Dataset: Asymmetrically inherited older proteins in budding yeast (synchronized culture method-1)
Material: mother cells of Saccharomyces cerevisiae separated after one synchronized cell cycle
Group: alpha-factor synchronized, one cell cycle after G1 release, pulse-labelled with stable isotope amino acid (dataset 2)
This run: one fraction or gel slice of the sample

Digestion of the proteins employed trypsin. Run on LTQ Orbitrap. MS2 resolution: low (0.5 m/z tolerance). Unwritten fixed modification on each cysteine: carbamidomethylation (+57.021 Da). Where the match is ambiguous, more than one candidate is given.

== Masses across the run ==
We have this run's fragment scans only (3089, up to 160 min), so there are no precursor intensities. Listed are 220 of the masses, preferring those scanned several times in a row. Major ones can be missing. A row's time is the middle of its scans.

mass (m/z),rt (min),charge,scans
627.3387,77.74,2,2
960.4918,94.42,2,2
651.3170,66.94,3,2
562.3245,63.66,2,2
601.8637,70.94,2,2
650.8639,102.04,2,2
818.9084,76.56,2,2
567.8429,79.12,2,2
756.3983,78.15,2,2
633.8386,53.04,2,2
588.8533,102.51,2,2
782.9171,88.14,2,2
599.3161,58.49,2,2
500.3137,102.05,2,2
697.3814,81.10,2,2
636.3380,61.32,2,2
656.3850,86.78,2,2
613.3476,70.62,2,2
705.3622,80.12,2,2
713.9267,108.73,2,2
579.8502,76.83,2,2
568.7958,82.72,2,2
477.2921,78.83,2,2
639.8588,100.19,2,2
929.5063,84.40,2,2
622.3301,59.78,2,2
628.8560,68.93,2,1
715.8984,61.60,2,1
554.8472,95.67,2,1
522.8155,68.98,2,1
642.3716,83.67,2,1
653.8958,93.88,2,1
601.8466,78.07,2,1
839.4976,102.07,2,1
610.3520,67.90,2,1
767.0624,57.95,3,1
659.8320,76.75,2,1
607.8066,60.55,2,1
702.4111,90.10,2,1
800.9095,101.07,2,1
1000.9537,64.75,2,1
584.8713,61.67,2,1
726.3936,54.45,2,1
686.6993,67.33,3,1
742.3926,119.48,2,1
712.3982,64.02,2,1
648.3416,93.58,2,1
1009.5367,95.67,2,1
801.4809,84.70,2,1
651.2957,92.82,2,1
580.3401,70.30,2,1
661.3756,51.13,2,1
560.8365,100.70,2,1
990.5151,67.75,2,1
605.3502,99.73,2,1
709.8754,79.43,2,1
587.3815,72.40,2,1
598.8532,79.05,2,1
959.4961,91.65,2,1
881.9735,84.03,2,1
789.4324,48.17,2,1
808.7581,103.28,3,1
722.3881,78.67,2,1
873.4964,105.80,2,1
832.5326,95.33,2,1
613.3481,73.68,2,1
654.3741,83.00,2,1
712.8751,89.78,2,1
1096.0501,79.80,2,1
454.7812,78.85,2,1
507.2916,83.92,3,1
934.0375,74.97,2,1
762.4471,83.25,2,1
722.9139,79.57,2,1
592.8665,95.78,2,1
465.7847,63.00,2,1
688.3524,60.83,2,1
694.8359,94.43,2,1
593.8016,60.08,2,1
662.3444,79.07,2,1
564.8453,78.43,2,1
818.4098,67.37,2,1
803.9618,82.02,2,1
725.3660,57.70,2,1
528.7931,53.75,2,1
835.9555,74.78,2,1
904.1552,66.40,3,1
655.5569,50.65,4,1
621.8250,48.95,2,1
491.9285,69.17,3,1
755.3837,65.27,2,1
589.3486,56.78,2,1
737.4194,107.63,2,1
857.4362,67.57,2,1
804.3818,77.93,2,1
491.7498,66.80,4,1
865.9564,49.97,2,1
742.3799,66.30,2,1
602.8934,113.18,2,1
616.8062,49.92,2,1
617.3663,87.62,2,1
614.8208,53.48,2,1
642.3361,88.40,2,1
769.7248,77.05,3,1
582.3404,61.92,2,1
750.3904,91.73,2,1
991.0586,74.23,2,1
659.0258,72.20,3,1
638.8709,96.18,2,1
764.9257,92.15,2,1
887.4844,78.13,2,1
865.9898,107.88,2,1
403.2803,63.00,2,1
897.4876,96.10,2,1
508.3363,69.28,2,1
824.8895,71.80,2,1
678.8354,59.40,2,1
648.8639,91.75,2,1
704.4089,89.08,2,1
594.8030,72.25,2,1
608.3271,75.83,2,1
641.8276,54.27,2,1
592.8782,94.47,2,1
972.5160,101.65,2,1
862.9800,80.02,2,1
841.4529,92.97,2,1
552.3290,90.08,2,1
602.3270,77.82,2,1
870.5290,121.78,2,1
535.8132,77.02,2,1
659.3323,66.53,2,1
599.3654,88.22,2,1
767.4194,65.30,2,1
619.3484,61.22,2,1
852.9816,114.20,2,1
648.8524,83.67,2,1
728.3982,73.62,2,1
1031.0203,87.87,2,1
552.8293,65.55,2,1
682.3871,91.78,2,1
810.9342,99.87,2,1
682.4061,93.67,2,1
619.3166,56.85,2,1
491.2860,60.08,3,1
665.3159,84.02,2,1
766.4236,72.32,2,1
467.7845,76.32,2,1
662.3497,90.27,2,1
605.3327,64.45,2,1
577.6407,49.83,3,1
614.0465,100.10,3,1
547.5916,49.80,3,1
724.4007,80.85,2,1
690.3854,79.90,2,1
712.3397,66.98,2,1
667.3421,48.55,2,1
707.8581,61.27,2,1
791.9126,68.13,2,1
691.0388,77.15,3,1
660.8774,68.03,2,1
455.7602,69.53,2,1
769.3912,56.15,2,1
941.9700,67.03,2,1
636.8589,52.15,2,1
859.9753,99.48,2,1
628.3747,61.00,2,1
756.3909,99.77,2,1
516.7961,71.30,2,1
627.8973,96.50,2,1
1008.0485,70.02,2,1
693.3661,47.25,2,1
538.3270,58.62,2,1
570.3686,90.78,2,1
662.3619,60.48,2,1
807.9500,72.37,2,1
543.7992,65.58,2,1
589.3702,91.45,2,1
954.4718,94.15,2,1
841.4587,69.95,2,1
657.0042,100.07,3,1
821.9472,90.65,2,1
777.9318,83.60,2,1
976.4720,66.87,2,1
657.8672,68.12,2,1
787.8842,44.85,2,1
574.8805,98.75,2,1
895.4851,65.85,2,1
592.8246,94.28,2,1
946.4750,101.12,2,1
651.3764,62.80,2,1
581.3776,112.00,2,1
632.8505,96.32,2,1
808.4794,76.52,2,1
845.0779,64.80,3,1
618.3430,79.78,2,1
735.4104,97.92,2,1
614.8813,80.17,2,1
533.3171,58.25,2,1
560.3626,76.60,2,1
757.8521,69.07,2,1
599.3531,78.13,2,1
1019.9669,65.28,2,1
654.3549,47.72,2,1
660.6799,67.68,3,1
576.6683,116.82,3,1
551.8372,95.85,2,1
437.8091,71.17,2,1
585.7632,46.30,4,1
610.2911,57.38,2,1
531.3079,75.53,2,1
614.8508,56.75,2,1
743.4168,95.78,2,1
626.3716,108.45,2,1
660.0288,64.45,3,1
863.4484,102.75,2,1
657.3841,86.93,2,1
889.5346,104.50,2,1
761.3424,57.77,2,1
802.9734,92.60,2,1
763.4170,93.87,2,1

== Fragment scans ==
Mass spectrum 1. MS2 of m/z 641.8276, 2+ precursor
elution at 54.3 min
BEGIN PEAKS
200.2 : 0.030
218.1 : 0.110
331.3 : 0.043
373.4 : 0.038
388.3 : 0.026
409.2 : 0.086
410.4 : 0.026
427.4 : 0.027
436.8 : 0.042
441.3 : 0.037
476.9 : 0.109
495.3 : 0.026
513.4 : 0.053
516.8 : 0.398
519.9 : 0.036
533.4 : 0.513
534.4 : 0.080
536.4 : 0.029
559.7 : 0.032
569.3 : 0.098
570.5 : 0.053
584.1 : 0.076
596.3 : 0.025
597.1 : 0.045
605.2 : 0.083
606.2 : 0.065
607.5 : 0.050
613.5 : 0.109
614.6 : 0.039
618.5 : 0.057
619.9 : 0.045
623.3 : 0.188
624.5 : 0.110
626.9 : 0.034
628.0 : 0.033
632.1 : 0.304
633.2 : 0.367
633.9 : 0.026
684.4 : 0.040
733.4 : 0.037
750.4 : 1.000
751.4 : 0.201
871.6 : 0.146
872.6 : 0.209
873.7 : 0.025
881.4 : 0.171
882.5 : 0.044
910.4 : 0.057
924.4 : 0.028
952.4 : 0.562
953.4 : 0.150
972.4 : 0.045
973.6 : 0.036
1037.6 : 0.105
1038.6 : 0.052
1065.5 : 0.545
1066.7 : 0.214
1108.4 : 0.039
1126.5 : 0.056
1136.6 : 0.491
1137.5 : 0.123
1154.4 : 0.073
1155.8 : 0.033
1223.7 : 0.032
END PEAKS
Peptide: RSEYVDMAIAK [99%]
Fragment annotation: 218.1 y2, 331.3 y3, 533.4 y5, 910.4 y8, 1126.5 y10, 750.4 b6, 881.4 b7, 952.4 b8, 476.9 b8++, 1065.5 b9, 1136.6 b10, 569.3 b10++, 200.2 y2-H2O, 733.4 b6-NH3, 924.4 a8, 1037.6 a9, 633.2 precursor-H2O++, 534.4 y5 isotope, 751.4 b6 isotope, 882.5 b7 isotope, 953.4 b8 isotope, 1137.5 b10 isotope

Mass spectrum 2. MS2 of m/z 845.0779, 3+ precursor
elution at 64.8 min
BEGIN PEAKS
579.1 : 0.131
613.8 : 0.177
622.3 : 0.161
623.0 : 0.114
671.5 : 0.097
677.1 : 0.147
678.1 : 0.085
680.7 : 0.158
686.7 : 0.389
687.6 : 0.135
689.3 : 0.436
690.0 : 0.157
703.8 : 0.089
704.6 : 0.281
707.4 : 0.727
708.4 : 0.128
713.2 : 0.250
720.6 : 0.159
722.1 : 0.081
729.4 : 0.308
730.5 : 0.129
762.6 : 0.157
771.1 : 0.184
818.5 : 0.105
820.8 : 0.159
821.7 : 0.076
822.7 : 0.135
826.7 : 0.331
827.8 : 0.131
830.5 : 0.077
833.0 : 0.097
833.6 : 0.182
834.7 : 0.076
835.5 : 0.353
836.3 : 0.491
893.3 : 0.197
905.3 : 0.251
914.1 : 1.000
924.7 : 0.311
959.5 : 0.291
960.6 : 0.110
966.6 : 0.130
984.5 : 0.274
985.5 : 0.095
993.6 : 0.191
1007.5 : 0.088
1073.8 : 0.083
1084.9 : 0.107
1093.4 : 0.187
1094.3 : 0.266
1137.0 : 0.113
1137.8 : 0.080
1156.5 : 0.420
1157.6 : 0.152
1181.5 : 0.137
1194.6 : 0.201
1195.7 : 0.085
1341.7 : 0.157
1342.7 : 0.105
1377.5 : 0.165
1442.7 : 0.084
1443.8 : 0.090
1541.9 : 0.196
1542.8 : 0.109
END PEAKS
Peptide: KSTAPSNPPIYPVSSNGEPDFSNK [99%]
Fragment annotation: 707.4 y6, 836.3 y7, 893.3 y8, 1007.5 y9, 1094.3 y10, 1181.5 y11, 1377.5 y13, 689.3 y13++, 771.1 y14++, 924.7 y17++, 1073.8 y20++, 993.6 b10, 1156.5 b11, 677.1 b13++, 720.6 b14++, 820.8 b16++, 914.1 b18++, 1093.4 b21++, 1137.0 b22++, 708.4 y6 isotope, 1157.6 b11 isotope

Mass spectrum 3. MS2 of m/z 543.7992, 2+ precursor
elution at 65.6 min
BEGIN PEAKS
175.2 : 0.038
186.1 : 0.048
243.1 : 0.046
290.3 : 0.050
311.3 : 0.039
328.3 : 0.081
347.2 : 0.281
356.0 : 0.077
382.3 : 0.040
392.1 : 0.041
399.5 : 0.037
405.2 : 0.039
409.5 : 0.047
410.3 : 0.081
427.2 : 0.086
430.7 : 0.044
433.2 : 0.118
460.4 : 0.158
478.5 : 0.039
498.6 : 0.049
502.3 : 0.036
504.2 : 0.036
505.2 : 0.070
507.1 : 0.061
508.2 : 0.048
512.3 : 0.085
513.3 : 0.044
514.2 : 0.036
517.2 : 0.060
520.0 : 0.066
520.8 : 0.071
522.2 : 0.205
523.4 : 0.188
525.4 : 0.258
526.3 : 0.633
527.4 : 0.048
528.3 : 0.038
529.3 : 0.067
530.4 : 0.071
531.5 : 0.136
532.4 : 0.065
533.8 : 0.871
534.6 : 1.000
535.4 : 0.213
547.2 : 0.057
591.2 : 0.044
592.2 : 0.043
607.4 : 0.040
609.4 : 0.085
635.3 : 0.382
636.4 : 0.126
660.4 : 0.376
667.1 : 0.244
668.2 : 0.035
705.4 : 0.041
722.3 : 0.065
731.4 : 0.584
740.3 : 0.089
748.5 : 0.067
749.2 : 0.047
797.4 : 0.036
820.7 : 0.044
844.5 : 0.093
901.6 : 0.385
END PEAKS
Peptide: GQGLALSLGDR [99%]
Fragment annotation: 175.2 y1, 290.3 y2, 347.2 y3, 460.4 y4, 547.2 y5, 660.4 y6, 731.4 y7, 844.5 y8, 901.6 y9, 186.1 b2, 243.1 b3, 427.2 b5, 740.3 b8, 529.3 y5-H2O, 530.4 y5-NH3, 410.3 b5-NH3, 609.4 b7-H2O, 328.3 a4, 534.6 precursor-H2O++

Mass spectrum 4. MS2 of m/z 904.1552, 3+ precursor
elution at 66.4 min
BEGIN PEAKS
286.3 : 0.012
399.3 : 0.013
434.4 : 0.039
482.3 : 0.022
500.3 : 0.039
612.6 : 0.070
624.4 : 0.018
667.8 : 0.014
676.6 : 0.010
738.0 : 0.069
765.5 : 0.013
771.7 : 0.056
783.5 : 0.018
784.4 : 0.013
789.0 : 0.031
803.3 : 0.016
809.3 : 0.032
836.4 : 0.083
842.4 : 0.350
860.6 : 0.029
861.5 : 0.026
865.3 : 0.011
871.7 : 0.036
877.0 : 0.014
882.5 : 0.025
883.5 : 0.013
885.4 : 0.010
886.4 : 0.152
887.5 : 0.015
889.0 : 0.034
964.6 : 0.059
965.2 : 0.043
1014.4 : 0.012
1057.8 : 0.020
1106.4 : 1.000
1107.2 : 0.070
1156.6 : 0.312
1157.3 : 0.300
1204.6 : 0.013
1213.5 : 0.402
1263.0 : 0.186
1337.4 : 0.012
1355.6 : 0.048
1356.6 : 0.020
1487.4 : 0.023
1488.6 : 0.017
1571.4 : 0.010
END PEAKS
Peptide: SVVITPSVVSSSESQPSKPTAPAVVEK [90%]
Fragment annotation: 612.6 y12++, 871.7 y17++, 964.6 y19++, 1057.8 y21++, 1106.4 y22++, 738.0 y22+++, 1156.6 y23++, 771.7 y23+++, 1213.5 y24++, 809.3 y24+++, 1263.0 y25++, 842.4 y25+++, 399.3 b4, 500.3 b5, 783.5 b8, 882.5 b9, 836.4 b17++, 482.3 b5-H2O, 883.5 b9 isotope

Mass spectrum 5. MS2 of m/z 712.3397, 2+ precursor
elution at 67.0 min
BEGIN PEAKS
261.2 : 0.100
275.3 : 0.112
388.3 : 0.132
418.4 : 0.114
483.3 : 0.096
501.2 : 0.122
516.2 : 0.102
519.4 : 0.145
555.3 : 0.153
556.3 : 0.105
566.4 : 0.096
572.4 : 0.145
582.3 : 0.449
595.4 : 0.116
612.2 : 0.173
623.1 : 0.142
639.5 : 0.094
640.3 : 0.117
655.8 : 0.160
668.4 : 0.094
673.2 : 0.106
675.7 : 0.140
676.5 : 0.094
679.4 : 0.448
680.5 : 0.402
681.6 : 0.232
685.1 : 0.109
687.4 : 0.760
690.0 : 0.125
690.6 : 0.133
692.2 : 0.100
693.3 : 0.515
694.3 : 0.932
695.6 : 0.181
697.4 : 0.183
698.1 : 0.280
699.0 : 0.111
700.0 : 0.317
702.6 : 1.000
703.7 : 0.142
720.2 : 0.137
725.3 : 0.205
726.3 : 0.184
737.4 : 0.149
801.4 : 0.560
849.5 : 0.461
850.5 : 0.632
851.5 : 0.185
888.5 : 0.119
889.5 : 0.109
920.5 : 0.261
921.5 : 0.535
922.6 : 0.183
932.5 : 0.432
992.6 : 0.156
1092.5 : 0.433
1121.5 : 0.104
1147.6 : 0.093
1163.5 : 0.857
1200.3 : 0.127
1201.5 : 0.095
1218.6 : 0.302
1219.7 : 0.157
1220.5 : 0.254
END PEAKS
Peptide: IFACMNPATDVGK [99%]
Fragment annotation: 418.4 y4, 519.4 y5, 687.4 y7, 801.4 y8, 932.5 y9, 1092.5 y10, 1163.5 y11, 582.3 y11++, 655.8 y12++, 261.2 b2, 623.1 b5, 737.4 b6, 1121.5 b10, 1220.5 b11, 501.2 y5-H2O, 572.4 y6-H2O, 720.2 b6-NH3, 888.5 b8-NH3, 595.4 a5

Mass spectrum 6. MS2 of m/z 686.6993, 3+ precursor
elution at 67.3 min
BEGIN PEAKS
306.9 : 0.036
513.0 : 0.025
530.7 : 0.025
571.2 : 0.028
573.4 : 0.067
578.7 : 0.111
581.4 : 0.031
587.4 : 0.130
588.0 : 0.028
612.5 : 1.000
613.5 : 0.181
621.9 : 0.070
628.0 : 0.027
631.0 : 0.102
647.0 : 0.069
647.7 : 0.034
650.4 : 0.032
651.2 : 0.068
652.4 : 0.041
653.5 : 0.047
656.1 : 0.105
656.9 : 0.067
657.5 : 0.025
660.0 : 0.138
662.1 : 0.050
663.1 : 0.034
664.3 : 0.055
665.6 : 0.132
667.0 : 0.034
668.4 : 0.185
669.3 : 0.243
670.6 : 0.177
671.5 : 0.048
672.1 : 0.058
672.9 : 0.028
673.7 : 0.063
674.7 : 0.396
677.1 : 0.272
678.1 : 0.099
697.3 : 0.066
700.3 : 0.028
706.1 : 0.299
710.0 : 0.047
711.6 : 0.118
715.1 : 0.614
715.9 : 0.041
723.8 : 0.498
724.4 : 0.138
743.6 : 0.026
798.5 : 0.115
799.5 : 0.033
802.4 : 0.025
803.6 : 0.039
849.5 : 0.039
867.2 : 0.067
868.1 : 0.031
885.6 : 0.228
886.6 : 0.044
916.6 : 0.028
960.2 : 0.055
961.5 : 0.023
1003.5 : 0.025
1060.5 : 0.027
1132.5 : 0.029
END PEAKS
Peptide: ETDKVTGANSGISSVPINLR [99%]
Fragment annotation: 612.5 y5, 711.6 y6, 798.5 y7, 885.6 y8, 743.6 y15++, 573.4 b5, 802.4 b8, 916.6 b9, 1003.5 b10, 1060.5 b11, 587.4 b12++, 631.0 b13++, 674.7 b14++, 723.8 b15++, 665.6 b14-H2O++, 715.1 b15-H2O++, 578.7 b12-H2O++ or b12-NH3++, 613.5 y5 isotope, 799.5 y7 isotope, 886.6 y8 isotope

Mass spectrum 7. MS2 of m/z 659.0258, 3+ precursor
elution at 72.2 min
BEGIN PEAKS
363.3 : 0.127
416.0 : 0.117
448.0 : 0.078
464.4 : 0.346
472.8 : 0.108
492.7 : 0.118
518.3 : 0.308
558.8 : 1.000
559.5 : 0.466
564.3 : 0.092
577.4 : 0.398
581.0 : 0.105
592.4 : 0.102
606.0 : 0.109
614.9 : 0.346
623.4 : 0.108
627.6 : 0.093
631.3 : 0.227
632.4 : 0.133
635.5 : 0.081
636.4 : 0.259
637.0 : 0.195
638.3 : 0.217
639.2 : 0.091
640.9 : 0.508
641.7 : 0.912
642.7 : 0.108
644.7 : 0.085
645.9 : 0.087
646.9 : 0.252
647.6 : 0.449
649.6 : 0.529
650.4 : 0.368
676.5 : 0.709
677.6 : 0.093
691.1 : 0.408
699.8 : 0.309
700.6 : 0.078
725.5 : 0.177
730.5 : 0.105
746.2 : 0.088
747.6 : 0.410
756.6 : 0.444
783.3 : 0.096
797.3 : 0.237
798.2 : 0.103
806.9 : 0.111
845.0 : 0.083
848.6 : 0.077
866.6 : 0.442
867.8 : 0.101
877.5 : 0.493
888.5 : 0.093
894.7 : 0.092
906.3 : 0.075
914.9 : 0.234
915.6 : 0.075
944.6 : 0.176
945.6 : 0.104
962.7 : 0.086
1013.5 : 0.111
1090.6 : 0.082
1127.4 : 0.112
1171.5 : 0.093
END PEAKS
Peptide: K(+6.02)YETDCPLNTAVITPLK(+6.02) [90%]
Fragment annotation: 363.3 y3, 464.4 y4, 577.4 y5, 676.5 y6, 747.6 y7, 848.6 y8, 962.7 y9, 1013.5 b8, 1127.4 b9, 564.3 b9++, 614.9 b10++, 699.8 b12++, 756.6 b13++, 806.9 b14++, 730.5 y7-NH3, 606.0 b10-H2O++, 691.1 b12-H2O++, 677.6 y6 isotope

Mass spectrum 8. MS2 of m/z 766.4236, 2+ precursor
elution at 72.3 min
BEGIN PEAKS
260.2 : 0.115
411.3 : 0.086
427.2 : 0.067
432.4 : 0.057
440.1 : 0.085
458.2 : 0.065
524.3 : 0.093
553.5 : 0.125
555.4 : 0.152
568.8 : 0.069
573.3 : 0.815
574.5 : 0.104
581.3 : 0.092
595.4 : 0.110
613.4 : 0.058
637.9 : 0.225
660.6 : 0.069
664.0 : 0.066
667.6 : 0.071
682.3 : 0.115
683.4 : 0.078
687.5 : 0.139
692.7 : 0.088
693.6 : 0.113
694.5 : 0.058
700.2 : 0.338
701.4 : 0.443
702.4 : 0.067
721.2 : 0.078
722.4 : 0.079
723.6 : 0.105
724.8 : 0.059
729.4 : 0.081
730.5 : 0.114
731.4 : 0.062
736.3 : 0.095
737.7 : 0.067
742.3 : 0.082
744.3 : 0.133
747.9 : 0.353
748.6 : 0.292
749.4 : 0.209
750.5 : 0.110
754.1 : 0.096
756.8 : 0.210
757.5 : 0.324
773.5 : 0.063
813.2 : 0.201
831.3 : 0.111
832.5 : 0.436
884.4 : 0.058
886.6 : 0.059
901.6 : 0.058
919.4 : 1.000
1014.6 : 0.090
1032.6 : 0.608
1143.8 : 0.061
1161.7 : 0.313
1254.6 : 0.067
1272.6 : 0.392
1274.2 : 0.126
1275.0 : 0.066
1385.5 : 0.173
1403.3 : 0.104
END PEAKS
Peptide: ASVLELSMKPSELK [99%]
Fragment annotation: 260.2 y2, 573.3 y5, 701.4 y6, 832.5 y7, 919.4 y8, 1032.6 y9, 1161.7 y10, 581.3 y10++, 637.9 y11++, 687.5 y12++, 613.4 b6, 831.3 b8, 1272.6 b12, 693.6 b13++, 458.2 y4-H2O, 555.4 y5-H2O, 901.6 y8-H2O, 1014.6 y9-H2O, 595.4 b6-H2O, 682.3 b7-H2O, 1254.6 b12-H2O, 757.5 precursor-H2O++, 574.5 y5 isotope, 702.4 y6 isotope

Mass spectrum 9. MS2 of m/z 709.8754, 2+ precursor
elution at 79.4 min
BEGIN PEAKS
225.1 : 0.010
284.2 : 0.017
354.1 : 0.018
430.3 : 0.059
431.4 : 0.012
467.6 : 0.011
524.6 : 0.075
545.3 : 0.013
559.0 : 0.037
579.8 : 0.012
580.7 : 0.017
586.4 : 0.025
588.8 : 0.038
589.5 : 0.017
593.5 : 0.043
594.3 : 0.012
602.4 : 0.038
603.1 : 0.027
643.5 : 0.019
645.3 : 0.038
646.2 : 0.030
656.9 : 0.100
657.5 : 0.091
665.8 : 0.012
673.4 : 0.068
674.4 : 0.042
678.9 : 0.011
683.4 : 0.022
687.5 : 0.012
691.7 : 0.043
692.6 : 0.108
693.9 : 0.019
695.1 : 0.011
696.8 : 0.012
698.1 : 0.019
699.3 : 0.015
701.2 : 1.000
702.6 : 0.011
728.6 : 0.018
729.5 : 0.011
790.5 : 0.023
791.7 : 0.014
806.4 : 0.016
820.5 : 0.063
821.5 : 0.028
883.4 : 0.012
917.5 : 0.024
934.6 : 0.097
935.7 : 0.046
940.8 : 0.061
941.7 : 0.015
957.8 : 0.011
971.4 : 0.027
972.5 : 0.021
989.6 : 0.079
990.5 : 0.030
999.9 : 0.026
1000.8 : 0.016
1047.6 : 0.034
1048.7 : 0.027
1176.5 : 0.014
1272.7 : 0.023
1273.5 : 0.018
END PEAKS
Peptide: ELELNFSRPWK [99%]
Fragment annotation: 430.3 y3, 586.4 y4, 673.4 y5, 820.5 y6, 934.6 y7, 1047.6 y8, 524.6 y8++, 588.8 y9++, 989.6 b8, 1272.7 b10, 917.5 y7-NH3, 971.4 b8-H2O, 701.2 precursor-H2O++, 431.4 y3 isotope, 821.5 y6 isotope, 935.7 y7 isotope, 990.5 b8 isotope, 1048.7 y8 isotope, 1273.5 b10 isotope

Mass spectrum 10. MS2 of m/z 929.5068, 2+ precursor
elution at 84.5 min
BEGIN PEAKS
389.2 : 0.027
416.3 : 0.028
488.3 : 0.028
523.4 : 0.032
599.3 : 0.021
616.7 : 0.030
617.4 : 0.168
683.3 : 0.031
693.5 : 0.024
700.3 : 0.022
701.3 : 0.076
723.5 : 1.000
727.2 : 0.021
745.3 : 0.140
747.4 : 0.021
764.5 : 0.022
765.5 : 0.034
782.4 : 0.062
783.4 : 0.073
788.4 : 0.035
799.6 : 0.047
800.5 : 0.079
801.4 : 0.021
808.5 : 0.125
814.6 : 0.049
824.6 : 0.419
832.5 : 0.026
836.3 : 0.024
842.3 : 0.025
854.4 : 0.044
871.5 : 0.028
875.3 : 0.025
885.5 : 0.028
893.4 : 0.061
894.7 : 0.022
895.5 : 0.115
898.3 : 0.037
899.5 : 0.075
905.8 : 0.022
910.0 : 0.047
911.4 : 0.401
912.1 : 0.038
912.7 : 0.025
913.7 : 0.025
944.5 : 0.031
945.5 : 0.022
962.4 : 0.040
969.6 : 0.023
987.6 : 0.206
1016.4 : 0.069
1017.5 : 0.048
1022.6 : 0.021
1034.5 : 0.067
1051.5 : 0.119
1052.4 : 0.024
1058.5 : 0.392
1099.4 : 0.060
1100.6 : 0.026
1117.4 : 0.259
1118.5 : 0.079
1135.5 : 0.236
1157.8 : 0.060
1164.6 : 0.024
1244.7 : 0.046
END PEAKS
Peptide: LEIGSNSVAYTPPIGAIR [90%]
Fragment annotation: 416.3 y4, 723.5 y7, 824.6 y8, 987.6 y9, 1058.5 y10, 1157.8 y11, 1244.7 y12, 808.5 y16++, 701.3 b7, 800.5 b8, 871.5 b9, 1034.5 b10, 1135.5 b11, 969.6 y9-H2O, 683.3 b7-H2O, 782.4 b8-H2O, 783.4 b8-NH3, 854.4 b9-NH3, 1117.4 b11-H2O, 801.4 b8 isotope

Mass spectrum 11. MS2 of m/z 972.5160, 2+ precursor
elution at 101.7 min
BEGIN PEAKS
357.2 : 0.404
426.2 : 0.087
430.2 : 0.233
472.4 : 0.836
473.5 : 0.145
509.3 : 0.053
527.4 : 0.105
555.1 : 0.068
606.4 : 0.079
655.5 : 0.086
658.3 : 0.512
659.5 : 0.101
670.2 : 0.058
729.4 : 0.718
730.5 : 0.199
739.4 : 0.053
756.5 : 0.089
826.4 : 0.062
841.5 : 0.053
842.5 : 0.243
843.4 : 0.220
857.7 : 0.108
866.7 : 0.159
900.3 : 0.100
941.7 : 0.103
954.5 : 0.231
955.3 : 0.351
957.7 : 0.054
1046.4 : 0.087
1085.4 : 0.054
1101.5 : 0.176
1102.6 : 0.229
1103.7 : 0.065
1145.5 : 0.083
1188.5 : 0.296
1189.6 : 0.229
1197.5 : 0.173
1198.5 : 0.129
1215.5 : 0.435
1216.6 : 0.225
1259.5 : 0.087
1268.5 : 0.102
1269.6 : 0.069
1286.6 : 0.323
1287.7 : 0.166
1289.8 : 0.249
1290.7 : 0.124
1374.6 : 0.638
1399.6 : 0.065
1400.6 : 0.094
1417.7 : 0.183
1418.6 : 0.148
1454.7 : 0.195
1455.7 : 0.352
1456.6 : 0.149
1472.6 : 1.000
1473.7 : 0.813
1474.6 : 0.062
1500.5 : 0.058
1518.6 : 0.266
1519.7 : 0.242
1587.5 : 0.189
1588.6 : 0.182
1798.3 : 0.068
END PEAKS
Peptide: IVNVTQTSCVLAWDPLK [99%]
Fragment annotation: 357.2 y3, 472.4 y4, 658.3 y5, 729.4 y6, 842.5 y7, 941.7 y8, 1101.5 y9, 1188.5 y10, 1289.8 y11, 1417.7 y12, 1518.6 y13, 866.7 y15++, 426.2 b4, 527.4 b5, 655.5 b6, 756.5 b7, 843.4 b8, 1102.6 b10, 1215.5 b11, 1286.6 b12, 1472.6 b13, 1399.6 y12-H2O, 1400.6 y12-NH3, 509.3 b5-H2O, 739.4 b7-NH3, 826.4 b8-NH3, 1085.4 b10-NH3, 1197.5 b11-H2O, 1454.7 b13-H2O, 1455.7 b13-NH3, 473.5 y4 isotope, 659.5 y5 isotope, 730.5 y6 isotope, 1103.7 b10 isotope, 1189.6 y10 isotope, 1198.5 b11-H2O isotope, 1216.6 b11 isotope, 1287.7 b12 isotope, 1290.7 y11 isotope, 1418.6 y12 isotope, 1456.6 b13-NH3 isotope, 1473.7 b13 isotope, 1519.7 y13 isotope

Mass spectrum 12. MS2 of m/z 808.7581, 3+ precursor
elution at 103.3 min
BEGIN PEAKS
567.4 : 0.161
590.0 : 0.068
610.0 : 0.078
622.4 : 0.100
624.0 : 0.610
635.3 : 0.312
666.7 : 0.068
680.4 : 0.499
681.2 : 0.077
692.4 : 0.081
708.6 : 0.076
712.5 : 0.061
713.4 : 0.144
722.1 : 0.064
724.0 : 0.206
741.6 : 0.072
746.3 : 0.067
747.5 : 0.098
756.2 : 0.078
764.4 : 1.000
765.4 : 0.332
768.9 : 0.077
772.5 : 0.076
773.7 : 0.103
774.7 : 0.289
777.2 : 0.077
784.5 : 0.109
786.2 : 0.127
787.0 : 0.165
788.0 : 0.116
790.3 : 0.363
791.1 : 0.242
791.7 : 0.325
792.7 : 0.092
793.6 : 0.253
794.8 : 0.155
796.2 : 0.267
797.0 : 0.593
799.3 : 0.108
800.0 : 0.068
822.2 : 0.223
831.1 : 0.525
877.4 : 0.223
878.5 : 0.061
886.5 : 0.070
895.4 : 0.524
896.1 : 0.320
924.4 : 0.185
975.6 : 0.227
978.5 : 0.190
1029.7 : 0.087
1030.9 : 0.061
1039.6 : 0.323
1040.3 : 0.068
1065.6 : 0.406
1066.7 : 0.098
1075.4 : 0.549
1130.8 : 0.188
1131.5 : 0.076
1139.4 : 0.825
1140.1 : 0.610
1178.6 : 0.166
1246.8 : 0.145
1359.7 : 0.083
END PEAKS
Peptide: TFIRPIYAGNIISTIECQAEK [99%]
Fragment annotation: 635.3 y5, 764.4 y6, 877.4 y7, 978.5 y8, 1065.6 y9, 1178.6 y10, 590.0 y10++, 567.4 b10++, 1246.8 b11, 624.0 b11++, 1359.7 b12, 680.4 b12++, 724.0 b13++, 774.7 b14++, 831.1 b15++, 895.4 b16++, 975.6 b17++, 1039.6 b18++, 1075.4 b19++, 1139.4 b20++, 822.2 b15-H2O++, 1130.8 b20-H2O++, 765.4 y6 isotope, 878.5 y7 isotope, 1066.7 y9 isotope

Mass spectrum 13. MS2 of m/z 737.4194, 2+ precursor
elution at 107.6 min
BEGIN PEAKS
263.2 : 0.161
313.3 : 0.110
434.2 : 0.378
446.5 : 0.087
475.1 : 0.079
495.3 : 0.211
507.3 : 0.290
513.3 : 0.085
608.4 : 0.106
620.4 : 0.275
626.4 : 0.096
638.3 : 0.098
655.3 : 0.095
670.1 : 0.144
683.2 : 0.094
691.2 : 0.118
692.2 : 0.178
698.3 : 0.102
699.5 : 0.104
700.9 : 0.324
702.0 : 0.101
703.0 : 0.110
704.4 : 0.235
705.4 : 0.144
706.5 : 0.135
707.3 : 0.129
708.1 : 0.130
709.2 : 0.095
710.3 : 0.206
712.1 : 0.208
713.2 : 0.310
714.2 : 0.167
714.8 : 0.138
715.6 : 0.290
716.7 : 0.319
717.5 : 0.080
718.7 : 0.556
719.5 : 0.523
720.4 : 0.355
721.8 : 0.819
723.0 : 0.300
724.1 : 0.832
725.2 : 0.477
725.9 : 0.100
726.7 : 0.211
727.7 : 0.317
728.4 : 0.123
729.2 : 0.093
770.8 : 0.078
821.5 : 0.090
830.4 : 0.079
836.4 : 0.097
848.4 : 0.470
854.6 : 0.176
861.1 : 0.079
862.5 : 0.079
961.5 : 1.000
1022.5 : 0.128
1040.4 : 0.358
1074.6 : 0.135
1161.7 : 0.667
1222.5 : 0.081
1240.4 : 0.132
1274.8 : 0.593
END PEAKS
Peptide: AQISIIDIWSISK [99%]
Fragment annotation: 434.2 y4, 620.4 y5, 848.4 y7, 961.5 y8, 1074.6 y9, 1161.7 y10, 1274.8 y11, 313.3 b3, 513.3 b5, 626.4 b6, 854.6 b8, 1040.4 b9, 830.4 y7-H2O, 495.3 b5-H2O, 608.4 b6-H2O, 836.4 b8-H2O, 1022.5 b9-H2O, 1222.5 b11-H2O, 728.4 precursor-H2O++

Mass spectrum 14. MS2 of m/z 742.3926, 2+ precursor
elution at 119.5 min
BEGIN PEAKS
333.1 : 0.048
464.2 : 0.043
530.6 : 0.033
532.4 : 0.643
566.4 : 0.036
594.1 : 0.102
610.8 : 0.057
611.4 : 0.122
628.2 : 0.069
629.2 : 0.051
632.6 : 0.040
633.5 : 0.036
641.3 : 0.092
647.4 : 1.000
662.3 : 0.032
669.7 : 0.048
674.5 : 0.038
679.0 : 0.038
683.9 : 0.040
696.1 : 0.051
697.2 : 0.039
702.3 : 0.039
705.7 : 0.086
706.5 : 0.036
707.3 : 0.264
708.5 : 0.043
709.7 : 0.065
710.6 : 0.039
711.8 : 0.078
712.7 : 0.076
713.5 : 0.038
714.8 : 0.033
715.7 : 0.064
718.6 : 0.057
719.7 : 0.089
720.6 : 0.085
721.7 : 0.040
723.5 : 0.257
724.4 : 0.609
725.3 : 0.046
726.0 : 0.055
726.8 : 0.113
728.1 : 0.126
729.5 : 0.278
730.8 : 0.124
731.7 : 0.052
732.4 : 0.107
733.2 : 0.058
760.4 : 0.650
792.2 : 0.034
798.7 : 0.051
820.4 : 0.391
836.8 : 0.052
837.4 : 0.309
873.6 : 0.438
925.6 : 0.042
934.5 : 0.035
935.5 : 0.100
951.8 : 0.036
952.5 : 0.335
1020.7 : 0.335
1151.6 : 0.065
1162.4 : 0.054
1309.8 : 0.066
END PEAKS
Peptide: AFNMFILDPIFR [99%]
Fragment annotation: 532.4 y4, 647.4 y5, 760.4 y6, 873.6 y7, 1020.7 y8, 333.1 b3, 464.2 b4, 611.4 b5, 724.4 b6, 837.4 b7, 952.5 b8, 1309.8 b11, 934.5 b8-H2O, 935.5 b8-NH3, 707.3 y11++ or b6-NH3, 725.3 b6 isotope

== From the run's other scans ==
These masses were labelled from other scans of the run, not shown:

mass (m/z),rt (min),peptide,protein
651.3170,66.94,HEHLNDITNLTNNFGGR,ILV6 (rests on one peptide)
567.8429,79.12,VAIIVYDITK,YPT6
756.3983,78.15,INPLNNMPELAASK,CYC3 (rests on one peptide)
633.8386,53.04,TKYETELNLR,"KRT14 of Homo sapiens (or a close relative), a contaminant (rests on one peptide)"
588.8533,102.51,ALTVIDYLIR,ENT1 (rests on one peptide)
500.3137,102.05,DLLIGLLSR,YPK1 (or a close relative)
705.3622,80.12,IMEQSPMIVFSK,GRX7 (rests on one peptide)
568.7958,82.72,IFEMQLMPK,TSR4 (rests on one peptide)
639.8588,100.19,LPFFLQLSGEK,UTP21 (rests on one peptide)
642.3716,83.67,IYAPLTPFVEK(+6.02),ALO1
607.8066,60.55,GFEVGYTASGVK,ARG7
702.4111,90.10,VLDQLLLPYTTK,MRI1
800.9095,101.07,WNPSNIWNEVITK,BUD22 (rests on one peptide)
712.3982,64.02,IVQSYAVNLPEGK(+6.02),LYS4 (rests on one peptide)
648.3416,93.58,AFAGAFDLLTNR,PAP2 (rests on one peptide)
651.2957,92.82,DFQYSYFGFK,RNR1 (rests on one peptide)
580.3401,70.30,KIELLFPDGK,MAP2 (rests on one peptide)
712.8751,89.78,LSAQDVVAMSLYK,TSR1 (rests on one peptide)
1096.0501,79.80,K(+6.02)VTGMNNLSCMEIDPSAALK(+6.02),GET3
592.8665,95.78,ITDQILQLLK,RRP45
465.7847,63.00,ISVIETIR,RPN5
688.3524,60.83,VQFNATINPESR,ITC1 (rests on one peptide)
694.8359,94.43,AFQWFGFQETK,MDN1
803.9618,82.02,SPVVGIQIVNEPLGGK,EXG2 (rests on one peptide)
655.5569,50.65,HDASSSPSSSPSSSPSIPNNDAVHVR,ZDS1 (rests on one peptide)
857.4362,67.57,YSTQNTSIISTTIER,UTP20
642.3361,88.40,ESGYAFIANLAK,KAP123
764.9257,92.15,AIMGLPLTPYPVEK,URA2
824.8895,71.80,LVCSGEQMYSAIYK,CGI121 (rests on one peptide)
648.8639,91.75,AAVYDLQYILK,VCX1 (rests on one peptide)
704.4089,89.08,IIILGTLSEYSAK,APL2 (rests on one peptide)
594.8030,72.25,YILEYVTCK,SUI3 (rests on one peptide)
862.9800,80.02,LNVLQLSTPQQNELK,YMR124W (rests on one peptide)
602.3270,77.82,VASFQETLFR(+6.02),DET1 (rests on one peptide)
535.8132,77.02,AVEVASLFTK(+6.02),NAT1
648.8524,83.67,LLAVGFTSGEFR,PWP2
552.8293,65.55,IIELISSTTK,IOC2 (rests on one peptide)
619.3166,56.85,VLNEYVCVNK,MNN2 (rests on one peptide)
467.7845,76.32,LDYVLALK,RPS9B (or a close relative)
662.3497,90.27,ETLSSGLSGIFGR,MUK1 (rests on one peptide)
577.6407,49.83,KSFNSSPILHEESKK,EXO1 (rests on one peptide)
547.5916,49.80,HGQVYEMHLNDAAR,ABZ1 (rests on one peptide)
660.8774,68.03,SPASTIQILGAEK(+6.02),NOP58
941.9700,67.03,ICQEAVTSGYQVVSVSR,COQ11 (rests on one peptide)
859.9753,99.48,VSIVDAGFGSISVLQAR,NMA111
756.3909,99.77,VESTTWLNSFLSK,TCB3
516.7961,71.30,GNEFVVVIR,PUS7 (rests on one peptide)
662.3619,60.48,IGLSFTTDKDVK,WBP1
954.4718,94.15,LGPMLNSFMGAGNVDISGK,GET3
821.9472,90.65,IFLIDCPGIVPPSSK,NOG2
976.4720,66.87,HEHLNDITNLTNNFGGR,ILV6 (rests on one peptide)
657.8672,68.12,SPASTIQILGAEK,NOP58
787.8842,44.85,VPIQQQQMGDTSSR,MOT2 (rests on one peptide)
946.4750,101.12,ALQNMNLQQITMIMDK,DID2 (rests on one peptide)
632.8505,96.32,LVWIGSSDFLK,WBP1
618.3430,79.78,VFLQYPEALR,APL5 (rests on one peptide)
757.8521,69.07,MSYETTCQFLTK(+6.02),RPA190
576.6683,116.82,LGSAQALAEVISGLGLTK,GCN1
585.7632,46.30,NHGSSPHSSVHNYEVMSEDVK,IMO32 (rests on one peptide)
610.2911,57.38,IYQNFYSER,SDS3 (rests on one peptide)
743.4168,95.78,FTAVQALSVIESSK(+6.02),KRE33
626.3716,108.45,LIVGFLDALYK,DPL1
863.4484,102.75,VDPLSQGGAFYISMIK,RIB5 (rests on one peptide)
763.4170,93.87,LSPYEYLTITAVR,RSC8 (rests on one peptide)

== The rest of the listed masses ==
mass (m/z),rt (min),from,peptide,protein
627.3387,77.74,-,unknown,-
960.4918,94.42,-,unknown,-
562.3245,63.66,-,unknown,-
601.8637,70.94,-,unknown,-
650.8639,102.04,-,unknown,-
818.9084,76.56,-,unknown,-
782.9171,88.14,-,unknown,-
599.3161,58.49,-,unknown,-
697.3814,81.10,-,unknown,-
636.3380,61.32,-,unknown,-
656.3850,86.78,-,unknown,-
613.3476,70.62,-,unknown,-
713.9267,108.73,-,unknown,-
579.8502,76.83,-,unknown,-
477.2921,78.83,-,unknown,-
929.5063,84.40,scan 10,LEIGSNSVAYTPPIGAIR,TCB1
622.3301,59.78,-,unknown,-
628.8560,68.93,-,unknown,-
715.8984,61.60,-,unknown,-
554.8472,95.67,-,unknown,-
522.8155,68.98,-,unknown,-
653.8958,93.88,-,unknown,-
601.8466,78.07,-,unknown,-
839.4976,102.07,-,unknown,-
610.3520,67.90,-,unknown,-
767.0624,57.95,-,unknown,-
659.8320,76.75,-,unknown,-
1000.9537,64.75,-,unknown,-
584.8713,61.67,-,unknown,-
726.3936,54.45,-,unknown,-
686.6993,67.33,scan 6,ETDKVTGANSGISSVPINLR,VPS1
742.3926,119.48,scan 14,AFNMFILDPIFR,EFT1
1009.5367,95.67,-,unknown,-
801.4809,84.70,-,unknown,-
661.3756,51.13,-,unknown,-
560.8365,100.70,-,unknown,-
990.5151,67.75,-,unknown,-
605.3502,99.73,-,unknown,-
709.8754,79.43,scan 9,ELELNFSRPWK,KRS1
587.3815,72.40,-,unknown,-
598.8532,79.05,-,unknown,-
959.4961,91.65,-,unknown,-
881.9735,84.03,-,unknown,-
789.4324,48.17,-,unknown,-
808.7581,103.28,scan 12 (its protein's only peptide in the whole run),TFIRPIYAGNIISTIECQAEK,AIM45 (rests on one peptide)
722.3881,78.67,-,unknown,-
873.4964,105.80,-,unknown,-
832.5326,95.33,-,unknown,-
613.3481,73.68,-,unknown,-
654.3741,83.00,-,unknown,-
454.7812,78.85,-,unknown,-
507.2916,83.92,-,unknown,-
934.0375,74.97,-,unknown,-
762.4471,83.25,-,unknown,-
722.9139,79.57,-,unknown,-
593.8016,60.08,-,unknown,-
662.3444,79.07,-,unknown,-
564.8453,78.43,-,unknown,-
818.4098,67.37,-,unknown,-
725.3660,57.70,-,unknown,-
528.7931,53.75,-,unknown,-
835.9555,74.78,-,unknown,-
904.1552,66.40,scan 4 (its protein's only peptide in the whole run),SVVITPSVVSSSESQPSKPTAPAVVEK,ZDS2 (rests on one peptide)
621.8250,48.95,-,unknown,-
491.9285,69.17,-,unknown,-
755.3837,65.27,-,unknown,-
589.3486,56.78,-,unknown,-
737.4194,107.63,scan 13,AQISIIDIWSISK,NDC1
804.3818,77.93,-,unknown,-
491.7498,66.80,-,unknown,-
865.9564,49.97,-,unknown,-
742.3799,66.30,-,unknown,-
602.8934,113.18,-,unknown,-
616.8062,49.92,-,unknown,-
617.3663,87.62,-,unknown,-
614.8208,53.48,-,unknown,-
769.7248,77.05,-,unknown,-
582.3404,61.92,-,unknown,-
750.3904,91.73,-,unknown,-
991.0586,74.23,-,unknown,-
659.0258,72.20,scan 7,K(+6.02)YETDCPLNTAVITPLK(+6.02),TIF34
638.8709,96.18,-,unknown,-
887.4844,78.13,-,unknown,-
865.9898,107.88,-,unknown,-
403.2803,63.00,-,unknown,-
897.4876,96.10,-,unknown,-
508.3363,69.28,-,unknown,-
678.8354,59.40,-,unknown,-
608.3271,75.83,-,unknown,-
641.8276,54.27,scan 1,RSEYVDMAIAK,RPA190
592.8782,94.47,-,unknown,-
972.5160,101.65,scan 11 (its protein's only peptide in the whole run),IVNVTQTSCVLAWDPLK,CHS5 (rests on one peptide)
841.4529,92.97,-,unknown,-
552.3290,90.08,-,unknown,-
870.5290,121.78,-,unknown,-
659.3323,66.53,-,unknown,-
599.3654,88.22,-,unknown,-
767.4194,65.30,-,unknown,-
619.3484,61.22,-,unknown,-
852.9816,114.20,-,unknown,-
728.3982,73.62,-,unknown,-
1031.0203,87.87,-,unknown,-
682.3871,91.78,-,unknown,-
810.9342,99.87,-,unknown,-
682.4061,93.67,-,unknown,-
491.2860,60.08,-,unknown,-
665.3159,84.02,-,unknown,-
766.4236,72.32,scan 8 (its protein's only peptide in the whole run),ASVLELSMKPSELK,RRP5 (rests on one peptide)
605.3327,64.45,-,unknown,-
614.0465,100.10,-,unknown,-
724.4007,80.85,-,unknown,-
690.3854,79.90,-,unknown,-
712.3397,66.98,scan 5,IFACMNPATDVGK,MDN1
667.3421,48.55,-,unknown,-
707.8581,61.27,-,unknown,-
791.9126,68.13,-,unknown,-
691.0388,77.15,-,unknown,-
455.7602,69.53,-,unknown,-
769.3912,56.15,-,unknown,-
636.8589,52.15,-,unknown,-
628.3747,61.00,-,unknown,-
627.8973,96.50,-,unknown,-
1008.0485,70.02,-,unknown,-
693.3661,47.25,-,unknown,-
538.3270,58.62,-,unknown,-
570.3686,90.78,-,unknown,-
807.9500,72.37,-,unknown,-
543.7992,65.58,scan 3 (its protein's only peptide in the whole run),GQGLALSLGDR,SEC26 (rests on one peptide)
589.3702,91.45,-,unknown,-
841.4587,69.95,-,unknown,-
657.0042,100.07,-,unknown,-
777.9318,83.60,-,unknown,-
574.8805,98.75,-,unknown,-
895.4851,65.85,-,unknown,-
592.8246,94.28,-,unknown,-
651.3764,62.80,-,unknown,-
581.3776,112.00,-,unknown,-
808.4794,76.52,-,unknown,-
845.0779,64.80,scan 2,KSTAPSNPPIYPVSSNGEPDFSNK,TOM70
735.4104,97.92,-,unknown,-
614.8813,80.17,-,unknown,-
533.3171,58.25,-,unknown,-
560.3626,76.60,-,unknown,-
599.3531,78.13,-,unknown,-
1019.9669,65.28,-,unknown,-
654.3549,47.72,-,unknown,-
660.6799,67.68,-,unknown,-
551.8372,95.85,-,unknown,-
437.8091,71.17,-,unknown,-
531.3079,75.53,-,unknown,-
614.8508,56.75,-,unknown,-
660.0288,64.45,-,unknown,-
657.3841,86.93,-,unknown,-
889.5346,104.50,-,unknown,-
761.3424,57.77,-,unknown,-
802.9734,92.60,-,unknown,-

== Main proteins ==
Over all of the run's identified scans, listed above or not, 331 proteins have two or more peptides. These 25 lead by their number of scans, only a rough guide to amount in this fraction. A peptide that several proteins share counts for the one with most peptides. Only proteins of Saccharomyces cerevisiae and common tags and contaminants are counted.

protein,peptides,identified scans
"Enolase 2 (ENO2, P00925) (or a close relative)",4,39
"Ribosome-associated molecular chaperone SSB2 (SSB2, P40150)",6,31
"Phosphoglycerate kinase (PGK1, P00560)",4,27
"Elongation factor 1-alpha (TEF1, P02994)",3,26
"S-adenosylmethionine synthase 2 (SAM2, P19358)",4,20
"Multifunctional protein URA2 (URA2, P07259)",12,17
"Fatty acid synthase subunit alpha (FAS2, P19097)",9,15
"Acetyl-CoA carboxylase (ACC1, Q00955)",11,14
"Pyruvate kinase 1 (CDC19, P00549)",7,14
"Fatty acid synthase subunit beta (FAS1, P07149)",10,13
"Elongation factor 2 (EFT1, P32324)",8,12
"Hexokinase-2 (HXK2, P04807)",6,12
"Heat shock protein SSA1 (SSA1, P10591)",8,11
"Large ribosomal subunit protein uL14A (RPL23A, P0CX41)",2,11
"Lysine--tRNA ligase, cytoplasmic (KRS1, P15180)",8,10
"Fructose-bisphosphate aldolase (FBA1, P14540)",5,10
"Pyruvate decarboxylase isozyme 1 (PDC1, P06169)",4,10
"Importin subunit beta-4 (KAP123, P40069)",9,9
"ATP-dependent 6-phosphofructokinase subunit alpha (PFK1, P16861)",7,9
"Magnesium-activated aldehyde dehydrogenase, cytosolic (ALD6, P54115)",7,9
"Cystathionine beta-synthase (CYS4, P32582)",7,8
"eIF-2-alpha kinase activator GCN1 (GCN1, P33892)",7,8
"Peroxiredoxin AHP1 (AHP1, P38013)",2,8
"ATP synthase subunit beta, mitochondrial (ATP2, P00830)",7,7
"Clathrin heavy chain (CHC1, P22137)",6,7